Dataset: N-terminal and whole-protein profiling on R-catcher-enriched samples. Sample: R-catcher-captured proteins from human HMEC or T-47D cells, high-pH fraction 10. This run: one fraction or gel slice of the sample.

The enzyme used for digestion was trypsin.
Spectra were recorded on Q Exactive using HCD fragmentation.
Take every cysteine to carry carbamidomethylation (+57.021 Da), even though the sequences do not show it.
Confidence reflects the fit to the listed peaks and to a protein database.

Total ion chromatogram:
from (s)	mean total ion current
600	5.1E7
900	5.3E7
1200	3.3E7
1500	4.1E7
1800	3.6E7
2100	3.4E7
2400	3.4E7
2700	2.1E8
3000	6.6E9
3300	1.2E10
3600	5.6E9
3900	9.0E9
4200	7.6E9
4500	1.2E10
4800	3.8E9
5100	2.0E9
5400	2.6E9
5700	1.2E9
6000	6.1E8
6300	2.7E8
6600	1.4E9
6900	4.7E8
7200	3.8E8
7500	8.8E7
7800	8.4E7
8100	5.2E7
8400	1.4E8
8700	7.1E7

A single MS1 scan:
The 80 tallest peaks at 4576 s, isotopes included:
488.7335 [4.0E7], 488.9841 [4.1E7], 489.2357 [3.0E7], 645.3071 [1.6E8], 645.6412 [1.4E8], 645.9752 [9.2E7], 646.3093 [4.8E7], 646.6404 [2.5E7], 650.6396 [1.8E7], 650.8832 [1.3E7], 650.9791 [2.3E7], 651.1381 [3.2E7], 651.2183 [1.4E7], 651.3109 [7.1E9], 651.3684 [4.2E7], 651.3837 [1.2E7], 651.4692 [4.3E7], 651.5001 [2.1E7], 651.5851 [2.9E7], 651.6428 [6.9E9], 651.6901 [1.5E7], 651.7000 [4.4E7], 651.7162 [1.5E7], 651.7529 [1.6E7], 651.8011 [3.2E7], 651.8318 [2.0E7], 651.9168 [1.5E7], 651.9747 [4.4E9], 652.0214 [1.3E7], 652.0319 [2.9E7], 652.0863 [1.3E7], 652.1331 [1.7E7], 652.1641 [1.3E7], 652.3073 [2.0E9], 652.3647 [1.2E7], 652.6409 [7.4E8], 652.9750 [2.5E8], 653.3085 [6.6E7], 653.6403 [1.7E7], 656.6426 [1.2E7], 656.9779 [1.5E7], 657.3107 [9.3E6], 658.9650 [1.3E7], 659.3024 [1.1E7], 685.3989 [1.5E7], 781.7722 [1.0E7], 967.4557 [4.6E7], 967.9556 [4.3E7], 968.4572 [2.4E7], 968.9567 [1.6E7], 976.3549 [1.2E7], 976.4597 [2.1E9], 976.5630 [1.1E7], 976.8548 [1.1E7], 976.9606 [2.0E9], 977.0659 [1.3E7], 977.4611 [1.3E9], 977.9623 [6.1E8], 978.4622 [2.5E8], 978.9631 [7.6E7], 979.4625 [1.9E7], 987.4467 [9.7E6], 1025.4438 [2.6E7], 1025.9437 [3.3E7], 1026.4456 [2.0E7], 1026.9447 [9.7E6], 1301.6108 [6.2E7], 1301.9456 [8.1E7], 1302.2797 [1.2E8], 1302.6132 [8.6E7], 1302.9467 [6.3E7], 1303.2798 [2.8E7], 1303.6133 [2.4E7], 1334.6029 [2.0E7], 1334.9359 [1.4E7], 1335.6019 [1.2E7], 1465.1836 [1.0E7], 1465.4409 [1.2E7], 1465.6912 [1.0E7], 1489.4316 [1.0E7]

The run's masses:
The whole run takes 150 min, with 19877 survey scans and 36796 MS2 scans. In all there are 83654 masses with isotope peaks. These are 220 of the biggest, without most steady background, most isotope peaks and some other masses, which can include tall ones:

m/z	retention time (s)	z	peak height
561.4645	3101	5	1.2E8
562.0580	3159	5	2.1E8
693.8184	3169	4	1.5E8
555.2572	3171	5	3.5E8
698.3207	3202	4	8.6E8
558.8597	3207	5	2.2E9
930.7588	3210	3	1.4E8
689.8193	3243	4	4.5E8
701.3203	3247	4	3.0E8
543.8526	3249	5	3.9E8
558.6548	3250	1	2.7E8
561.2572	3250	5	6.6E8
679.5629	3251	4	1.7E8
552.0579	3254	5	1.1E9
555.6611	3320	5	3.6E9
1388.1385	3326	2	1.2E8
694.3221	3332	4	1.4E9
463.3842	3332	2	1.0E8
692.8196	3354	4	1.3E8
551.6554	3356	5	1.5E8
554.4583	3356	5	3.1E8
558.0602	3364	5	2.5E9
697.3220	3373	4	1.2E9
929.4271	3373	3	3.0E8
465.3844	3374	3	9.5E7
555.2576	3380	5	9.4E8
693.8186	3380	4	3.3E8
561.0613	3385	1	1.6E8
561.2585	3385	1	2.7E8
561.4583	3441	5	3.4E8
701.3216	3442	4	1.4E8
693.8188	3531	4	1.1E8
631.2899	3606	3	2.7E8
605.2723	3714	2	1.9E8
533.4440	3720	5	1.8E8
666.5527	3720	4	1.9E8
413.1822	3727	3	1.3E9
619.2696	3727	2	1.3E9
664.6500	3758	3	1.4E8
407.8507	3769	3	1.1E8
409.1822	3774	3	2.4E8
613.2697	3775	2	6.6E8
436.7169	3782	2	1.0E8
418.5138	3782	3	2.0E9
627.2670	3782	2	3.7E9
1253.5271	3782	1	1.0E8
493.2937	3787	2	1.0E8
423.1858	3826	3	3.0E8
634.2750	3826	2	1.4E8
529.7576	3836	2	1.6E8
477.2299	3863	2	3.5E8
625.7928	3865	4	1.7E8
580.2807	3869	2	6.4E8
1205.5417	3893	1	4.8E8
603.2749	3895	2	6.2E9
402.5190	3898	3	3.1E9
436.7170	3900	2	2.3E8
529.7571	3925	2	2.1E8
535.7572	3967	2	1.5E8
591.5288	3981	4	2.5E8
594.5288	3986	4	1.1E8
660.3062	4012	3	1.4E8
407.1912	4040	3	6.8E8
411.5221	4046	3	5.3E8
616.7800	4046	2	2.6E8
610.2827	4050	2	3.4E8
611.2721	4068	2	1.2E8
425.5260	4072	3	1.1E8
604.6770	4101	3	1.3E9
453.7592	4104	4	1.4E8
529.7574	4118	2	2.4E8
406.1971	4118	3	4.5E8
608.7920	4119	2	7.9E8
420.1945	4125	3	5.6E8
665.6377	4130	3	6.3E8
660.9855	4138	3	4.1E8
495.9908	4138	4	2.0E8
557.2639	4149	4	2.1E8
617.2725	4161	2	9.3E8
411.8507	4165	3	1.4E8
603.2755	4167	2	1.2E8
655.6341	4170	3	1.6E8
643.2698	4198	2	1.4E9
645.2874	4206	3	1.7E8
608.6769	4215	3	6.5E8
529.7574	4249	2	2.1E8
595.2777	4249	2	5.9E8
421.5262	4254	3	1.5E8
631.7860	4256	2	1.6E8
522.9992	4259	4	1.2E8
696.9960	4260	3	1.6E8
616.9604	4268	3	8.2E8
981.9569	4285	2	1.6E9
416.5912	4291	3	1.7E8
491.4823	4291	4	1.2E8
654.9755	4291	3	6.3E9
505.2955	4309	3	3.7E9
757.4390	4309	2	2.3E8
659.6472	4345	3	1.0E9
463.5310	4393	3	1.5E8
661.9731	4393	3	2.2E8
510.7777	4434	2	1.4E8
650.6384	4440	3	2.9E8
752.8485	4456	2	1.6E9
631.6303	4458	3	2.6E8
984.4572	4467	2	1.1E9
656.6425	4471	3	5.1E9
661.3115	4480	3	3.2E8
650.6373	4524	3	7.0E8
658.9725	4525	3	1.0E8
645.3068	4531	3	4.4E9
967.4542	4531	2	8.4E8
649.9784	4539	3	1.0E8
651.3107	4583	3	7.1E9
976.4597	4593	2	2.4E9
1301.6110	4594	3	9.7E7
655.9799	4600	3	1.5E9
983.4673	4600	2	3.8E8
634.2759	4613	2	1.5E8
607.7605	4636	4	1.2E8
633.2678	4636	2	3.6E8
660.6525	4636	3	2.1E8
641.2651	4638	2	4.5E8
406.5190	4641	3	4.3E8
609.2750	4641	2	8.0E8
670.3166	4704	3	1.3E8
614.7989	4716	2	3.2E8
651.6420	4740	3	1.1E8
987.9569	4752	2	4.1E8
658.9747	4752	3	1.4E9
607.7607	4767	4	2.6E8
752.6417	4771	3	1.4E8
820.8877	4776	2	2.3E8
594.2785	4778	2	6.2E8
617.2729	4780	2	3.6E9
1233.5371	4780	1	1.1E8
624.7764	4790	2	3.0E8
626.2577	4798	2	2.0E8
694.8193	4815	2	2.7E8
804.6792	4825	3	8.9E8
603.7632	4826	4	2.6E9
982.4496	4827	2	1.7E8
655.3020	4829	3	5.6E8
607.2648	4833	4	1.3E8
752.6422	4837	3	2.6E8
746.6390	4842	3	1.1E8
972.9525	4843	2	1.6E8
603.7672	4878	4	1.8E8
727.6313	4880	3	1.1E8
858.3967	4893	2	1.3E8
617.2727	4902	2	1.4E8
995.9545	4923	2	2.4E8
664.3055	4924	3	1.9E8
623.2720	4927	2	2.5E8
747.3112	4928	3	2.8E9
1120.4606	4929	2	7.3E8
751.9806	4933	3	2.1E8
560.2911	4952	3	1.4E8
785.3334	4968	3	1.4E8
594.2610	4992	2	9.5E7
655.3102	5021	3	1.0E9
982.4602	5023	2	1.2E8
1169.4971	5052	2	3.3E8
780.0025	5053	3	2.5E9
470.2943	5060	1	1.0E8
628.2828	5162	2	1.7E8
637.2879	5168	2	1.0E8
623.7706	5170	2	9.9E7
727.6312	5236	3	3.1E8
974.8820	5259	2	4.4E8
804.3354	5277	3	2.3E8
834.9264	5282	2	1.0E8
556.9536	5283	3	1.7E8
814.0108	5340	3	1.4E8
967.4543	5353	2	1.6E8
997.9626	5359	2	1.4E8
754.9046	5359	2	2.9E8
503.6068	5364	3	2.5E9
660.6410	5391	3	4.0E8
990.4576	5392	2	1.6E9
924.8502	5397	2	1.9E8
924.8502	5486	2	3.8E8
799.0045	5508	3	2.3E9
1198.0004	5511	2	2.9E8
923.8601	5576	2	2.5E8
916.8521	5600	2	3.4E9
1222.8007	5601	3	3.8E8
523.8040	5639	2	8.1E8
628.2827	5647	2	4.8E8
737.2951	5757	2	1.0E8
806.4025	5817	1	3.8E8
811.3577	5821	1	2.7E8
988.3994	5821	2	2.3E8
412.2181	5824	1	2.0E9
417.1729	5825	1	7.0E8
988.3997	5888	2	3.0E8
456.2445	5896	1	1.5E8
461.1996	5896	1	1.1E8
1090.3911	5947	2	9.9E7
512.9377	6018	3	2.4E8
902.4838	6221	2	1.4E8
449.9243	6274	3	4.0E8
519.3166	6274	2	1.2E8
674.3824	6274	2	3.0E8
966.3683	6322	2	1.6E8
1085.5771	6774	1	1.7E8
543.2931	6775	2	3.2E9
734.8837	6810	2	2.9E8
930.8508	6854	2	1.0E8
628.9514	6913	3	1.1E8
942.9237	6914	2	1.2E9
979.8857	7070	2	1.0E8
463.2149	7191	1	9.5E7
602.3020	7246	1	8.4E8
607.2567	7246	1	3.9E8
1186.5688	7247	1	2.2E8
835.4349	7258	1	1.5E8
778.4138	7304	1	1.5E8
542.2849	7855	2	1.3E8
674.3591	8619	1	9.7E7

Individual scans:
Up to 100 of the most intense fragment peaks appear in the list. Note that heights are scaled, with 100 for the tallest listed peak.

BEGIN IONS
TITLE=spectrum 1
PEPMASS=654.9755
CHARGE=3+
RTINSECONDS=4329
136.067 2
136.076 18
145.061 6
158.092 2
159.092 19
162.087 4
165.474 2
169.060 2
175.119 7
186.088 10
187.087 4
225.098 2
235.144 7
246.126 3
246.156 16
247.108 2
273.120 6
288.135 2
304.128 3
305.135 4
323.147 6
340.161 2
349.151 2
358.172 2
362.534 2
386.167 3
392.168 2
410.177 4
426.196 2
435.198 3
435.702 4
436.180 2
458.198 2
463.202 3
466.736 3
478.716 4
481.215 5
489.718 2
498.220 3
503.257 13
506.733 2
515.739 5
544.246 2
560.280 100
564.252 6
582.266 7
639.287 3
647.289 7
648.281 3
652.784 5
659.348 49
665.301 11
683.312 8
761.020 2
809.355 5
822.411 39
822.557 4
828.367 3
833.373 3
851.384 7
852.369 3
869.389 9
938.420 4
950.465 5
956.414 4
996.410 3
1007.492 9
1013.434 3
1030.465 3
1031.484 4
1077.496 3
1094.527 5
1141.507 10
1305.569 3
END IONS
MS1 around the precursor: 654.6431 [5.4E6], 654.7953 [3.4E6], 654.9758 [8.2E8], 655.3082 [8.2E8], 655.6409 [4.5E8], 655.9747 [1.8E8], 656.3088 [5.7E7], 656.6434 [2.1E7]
Peak labels: 175.119 is y1, 246.156 is y2, 503.257 is y5, 560.280 is y6, 659.348 is y7, 822.411 is y8, 950.465 is y9, 1007.492 is y10, 1094.527 is y11, 186.088 is b2, 323.147 is b3, 410.177 is b4, 481.215 is b5, 582.266 is b6, 683.312 is b7, 869.389 is b8, 435.198 is b8++, 956.414 is b9, 478.716 is b9++, 1013.434 is b10, 1141.507 is b11, 652.784 is b12++, 358.172 is y3-NH3, 466.736 is y9-H2O++, 1077.496 is y11-NH3, 169.060 is b2-NH3, 305.135 is b3-H2O, 392.168 is b4-H2O, 463.202 is b5-H2O, 564.252 is b6-H2O, 665.301 is b7-H2O, 851.384 is b8-H2O, 852.369 is b8-NH3, 426.196 is b8-H2O++, 938.420 is b9-H2O, 996.410 is b10-NH3, 498.220 is b10-H2O++, 158.092 is a2, 145.061 is int. SG, 225.098 is int. HS, 273.120 is int. SGQ, 288.135 is int. TW, 349.151 is int. GQY, 436.180 is int. SGQY, 136.076 is imm Y, 159.092 is imm W
What it could be:
- NAHSATTWSGQYVGGAEAR (99%)
Protein: Streptavidin (P22629, Streptomyces avidinii), a common contaminant

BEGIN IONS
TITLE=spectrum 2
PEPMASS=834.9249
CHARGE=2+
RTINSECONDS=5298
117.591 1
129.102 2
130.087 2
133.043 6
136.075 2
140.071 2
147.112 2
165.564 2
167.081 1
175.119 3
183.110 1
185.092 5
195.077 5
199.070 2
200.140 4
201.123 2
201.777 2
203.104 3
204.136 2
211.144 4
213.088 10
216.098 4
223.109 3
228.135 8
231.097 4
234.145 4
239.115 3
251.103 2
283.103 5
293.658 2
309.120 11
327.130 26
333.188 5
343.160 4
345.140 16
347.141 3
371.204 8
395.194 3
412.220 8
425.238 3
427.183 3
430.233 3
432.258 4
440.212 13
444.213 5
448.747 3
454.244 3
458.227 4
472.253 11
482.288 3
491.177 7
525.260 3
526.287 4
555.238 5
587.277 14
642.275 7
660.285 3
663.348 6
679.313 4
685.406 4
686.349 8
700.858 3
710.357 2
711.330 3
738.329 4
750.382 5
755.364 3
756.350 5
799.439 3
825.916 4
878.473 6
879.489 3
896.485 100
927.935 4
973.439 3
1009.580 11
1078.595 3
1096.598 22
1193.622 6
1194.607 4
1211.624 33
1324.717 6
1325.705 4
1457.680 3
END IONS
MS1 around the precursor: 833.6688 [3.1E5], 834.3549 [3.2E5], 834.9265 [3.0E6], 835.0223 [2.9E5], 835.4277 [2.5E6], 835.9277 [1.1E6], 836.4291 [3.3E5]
Peak labels: 147.112 is y1, 234.145 is y2, 371.204 is y3, 472.253 is y4, 587.277 is y5, 686.349 is y6, 799.439 is y7, 896.485 is y8, 448.747 is y8++, 1009.580 is y9, 1096.598 is y10, 1211.624 is y11, 1324.717 is y12, 231.097 is b2, 345.140 is b3, 458.227 is b4, 660.285 is b6, 129.102 is y1-H2O, 130.087 is y1-NH3, 454.244 is y4-H2O, 878.473 is y8-H2O, 1078.595 is y10-H2O, 1193.622 is y11-H2O, 1194.607 is y11-NH3, 213.088 is b2-H2O, 327.130 is b3-H2O, 440.212 is b4-H2O, 555.238 is b5-H2O, 642.275 is b6-H2O, 755.364 is b7-H2O, 756.350 is b7-NH3, 203.104 is a2, 430.233 is a4, 825.916 is p-H2O++, 200.140 is int. NL-CO, 201.123 is int. SL, 211.144 is int. LP, 216.098 is int. TN, 228.135 is int. NL, 239.115 is int. TH, 343.160 is int. NLD, 425.238 is int. PLVD, 444.213 is int. TNLD, 526.287 is int. PLVDT, 663.348 is int. PLVDTH
What it could be:
- ETNLDSLPLVDTHSK (99%)
Protein: Vimentin (VIM, P08670)

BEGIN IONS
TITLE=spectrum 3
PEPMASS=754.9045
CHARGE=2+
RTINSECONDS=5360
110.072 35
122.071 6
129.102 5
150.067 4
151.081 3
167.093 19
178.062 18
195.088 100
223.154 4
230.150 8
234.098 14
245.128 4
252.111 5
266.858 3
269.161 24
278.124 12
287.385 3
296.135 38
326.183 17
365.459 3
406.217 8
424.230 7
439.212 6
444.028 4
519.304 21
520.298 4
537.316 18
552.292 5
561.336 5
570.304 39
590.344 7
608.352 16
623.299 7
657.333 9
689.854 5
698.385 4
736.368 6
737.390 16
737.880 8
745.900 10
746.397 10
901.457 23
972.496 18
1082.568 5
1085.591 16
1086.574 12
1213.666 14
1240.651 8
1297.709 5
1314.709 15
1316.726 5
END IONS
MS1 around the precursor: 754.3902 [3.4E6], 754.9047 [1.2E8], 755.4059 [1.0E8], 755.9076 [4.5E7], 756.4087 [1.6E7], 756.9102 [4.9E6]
Peak labels: 269.161 is y2, 326.183 is y3, 570.304 is y5, 657.333 is y6, 901.457 is y8, 972.496 is y9, 1213.666 is y11, 1314.709 is y12, 195.088 is b2, 296.135 is b3, 424.230 is b4, 537.316 is b5, 608.352 is b6, 1240.651 is b12, 278.124 is b3-H2O, 406.217 is b4-H2O, 519.304 is b5-H2O, 590.344 is b6-H2O, 167.093 is a2, 745.900 is p-H2O++, 746.397 is p-NH3++, 230.150 is int. TK, 245.128 is int. FP, 439.212 is int. PFGH, 110.072 is imm H
What it could be:
- GHTKLAFPSPFGHL (99%)
Protein: Sequestosome-1 (SQSTM1, Q13501)

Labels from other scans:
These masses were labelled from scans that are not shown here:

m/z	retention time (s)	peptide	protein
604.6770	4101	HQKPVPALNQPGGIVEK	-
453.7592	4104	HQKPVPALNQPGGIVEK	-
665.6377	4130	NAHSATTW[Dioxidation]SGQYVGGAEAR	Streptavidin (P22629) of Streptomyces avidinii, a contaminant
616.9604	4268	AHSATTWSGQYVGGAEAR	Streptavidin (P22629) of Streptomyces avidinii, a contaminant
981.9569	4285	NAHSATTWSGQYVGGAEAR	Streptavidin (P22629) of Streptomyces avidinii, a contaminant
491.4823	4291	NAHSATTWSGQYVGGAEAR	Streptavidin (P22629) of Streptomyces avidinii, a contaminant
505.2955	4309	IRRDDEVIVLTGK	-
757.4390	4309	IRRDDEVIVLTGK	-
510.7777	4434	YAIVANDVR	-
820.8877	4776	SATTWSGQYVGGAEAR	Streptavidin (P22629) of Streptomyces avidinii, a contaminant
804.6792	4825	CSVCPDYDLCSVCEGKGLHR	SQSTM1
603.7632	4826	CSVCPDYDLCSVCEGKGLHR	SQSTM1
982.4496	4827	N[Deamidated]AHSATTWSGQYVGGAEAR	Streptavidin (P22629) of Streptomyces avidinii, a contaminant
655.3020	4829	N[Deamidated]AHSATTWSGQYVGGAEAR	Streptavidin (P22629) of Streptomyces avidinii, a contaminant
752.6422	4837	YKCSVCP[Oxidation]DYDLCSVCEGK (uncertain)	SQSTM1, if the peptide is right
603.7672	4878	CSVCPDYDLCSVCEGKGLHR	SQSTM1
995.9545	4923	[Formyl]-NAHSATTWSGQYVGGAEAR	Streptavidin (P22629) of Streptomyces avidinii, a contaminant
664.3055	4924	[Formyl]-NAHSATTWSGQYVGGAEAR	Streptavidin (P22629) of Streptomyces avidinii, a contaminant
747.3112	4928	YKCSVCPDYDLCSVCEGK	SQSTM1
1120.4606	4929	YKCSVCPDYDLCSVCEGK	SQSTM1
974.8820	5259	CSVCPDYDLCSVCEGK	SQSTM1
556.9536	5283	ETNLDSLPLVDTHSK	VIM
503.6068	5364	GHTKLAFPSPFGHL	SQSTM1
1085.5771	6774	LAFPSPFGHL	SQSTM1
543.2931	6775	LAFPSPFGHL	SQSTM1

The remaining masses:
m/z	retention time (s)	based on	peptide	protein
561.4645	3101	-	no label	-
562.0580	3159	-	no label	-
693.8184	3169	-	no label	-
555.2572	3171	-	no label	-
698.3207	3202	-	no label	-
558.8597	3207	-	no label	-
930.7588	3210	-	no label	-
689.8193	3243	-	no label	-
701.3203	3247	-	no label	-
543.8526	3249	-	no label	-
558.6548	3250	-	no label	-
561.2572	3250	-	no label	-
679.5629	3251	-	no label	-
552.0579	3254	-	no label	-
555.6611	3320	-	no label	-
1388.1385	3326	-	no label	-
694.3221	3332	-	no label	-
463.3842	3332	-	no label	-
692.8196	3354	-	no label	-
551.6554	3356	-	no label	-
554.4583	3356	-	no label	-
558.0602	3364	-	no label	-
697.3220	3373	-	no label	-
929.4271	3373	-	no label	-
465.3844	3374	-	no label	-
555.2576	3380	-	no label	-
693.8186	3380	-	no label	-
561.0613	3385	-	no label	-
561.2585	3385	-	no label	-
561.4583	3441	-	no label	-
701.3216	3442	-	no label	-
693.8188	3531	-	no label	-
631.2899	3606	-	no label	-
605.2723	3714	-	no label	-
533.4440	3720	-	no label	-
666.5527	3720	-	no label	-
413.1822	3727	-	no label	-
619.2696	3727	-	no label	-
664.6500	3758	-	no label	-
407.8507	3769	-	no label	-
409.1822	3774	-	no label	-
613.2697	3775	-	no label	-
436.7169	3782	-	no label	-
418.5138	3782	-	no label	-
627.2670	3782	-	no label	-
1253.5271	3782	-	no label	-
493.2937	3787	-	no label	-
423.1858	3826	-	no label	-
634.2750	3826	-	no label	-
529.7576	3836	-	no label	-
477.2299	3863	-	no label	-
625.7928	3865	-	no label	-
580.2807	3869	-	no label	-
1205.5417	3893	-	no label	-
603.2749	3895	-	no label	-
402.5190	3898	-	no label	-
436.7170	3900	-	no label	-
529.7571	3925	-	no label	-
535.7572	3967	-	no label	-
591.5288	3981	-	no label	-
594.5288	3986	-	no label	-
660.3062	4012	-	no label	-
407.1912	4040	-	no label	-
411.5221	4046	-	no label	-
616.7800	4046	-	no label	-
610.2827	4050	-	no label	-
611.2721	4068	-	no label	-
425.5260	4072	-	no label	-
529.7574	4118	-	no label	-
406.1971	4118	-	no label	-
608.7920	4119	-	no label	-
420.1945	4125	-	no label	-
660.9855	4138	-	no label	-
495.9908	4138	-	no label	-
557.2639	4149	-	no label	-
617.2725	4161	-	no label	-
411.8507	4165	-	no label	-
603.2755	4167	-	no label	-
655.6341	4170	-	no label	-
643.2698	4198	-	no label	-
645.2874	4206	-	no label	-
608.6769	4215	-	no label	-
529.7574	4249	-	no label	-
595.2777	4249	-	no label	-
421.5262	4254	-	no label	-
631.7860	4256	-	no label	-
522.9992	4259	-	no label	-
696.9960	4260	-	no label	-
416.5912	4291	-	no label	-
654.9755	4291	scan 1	NAHSATTWSGQYVGGAEAR	Streptavidin (P22629) of Streptomyces avidinii, a contaminant
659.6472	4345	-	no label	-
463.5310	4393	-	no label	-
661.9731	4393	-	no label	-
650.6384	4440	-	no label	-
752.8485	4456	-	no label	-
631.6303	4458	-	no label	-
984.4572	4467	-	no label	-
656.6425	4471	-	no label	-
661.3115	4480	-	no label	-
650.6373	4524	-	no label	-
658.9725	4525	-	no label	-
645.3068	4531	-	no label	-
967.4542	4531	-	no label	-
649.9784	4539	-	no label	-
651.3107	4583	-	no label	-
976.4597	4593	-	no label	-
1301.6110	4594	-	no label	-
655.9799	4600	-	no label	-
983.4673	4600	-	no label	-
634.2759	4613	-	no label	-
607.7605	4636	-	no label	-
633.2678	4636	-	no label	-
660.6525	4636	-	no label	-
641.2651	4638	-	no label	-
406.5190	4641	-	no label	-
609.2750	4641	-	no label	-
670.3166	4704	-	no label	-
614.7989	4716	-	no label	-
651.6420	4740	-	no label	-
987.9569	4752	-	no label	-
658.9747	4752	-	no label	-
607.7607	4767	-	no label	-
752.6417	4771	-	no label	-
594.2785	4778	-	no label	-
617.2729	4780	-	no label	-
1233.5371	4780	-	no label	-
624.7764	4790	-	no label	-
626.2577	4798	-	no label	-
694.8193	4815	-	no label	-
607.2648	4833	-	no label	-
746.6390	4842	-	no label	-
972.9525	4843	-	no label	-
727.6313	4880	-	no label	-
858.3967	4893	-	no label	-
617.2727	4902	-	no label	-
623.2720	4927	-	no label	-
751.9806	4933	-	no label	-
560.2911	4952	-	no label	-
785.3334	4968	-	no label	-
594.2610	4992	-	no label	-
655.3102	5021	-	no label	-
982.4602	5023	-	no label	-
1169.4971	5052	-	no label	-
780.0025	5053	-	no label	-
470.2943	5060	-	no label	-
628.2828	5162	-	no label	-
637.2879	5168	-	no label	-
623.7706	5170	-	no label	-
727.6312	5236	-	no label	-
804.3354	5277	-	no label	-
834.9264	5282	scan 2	ETNLDSLPLVDTHSK	VIM
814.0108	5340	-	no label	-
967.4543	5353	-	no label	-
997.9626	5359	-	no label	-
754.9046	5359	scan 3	GHTKLAFPSPFGHL	SQSTM1
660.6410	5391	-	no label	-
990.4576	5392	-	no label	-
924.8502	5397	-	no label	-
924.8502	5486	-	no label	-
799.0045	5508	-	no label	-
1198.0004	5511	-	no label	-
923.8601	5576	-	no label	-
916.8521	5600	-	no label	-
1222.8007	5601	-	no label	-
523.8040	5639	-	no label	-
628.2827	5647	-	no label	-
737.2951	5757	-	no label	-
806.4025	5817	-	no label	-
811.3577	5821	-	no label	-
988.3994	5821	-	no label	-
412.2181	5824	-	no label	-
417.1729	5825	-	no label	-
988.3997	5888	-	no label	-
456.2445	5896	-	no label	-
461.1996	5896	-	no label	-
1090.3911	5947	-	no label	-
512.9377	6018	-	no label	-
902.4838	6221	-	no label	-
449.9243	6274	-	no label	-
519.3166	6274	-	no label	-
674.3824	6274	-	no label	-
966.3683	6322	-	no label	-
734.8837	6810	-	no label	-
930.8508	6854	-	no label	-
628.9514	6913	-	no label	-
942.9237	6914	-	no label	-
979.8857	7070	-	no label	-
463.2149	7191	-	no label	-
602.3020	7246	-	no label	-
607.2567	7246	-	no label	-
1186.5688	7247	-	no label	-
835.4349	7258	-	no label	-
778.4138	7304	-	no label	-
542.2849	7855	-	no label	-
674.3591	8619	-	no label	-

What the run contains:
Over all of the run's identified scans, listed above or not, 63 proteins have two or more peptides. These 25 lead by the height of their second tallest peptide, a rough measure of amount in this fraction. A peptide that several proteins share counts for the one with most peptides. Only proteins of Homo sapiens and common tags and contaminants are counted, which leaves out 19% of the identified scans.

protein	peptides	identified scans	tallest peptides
Sequestosome-1 (SQSTM1, Q13501)	14	108	3.2E9 2.8E9 2.6E9
Streptavidin (P22629, Streptomyces avidinii), a common contaminant	7	107	6.3E9 8.2E8 2.3E8
Vimentin (VIM, P08670)	8	12	1.7E8 9.2E7 2.3E7
Stress-70 protein, mitochondrial (HSPA9, P38646)	5	11	2.6E7 2.3E7 6.7E6
Protein NipSnap homolog 2 (NIPSNAP2, O75323)	2	2	2.5E7 2.0E7
Keratin, type I cytoskeletal 9 (KRT9, P35527), a common contaminant	3	5	4.7E7 1.6E7 1.1E7
Endoplasmic reticulum chaperone BiP (HSPA5, P11021)	4	5	3.5E7 1.3E7 8.1E6
Pyruvate carboxylase, mitochondrial (PC, P11498)	6	8	1.6E7 7.3E6 2.9E6
Trypsin (P00761, Sus scrofa), a common contaminant	4	9	2.9E8 6.9E6 3.6E6
Alpha-aminoadipic semialdehyde dehydrogenase (ALDH7A1, P49419)	4	6	2.6E7 6.4E6 1.6E6
Heat shock 70 kDa protein 1A (HSPA1A, P0DMV8)	6	9	1.7E7 5.0E6 2.6E6
Protein NipSnap homolog 3A (NIPSNAP3A, Q9UFN0)	4	8	2.2E7 4.9E6 1.1E6
Thioredoxin domain-containing protein 5 (TXNDC5, Q8NBS9)	2	2	5.6E6 4.9E6
Keratin, type I cytoskeletal 10 (KRT10, P13645), a common contaminant	3	5	3.0E7 4.6E6 1.4E6
Keratin, type I cytoskeletal 14 (KRT14, P02533) (or a close relative), a common contaminant	2	2	1.4E7 4.6E6
Laminin subunit gamma-2 (LAMC2, Q13753)	2	2	6.3E6 4.1E6
Early endosome antigen 1 (EEA1, Q15075)	5	6	5.1E6 3.7E6 3.3E6
Histone H2B type 3-B (H2BC26, Q8N257) (or a close relative)	2	2	4.3E6 3.0E6
Keratin, type II cytoskeletal 5 (KRT5, P13647), a common contaminant	2	2	9.9E6 2.9E6
Heterogeneous nuclear ribonucleoprotein U (HNRNPU, Q00839)	3	4	2.8E6 2.6E6 6.0E5
Actin, cytoplasmic 1 (ACTB, P60709) (or a close relative)	4	4	2.5E6 2.2E6 9.2E5
Proteasome subunit alpha type-6 (PSMA6, P60900)	3	4	4.3E6 2.2E6 3.4E5
Isocitrate dehydrogenase [NAD] subunit beta, mitochondrial (IDH3B, O43837)	2	2	5.4E6 1.9E6
Keratin, type II cytoskeletal 2 epidermal (KRT2, P35908), a common contaminant	2	2	1.0E7 1.8E6
Laminin subunit alpha-3 (LAMA3, Q16787)	3	3	1.7E6 1.6E6 6.0E5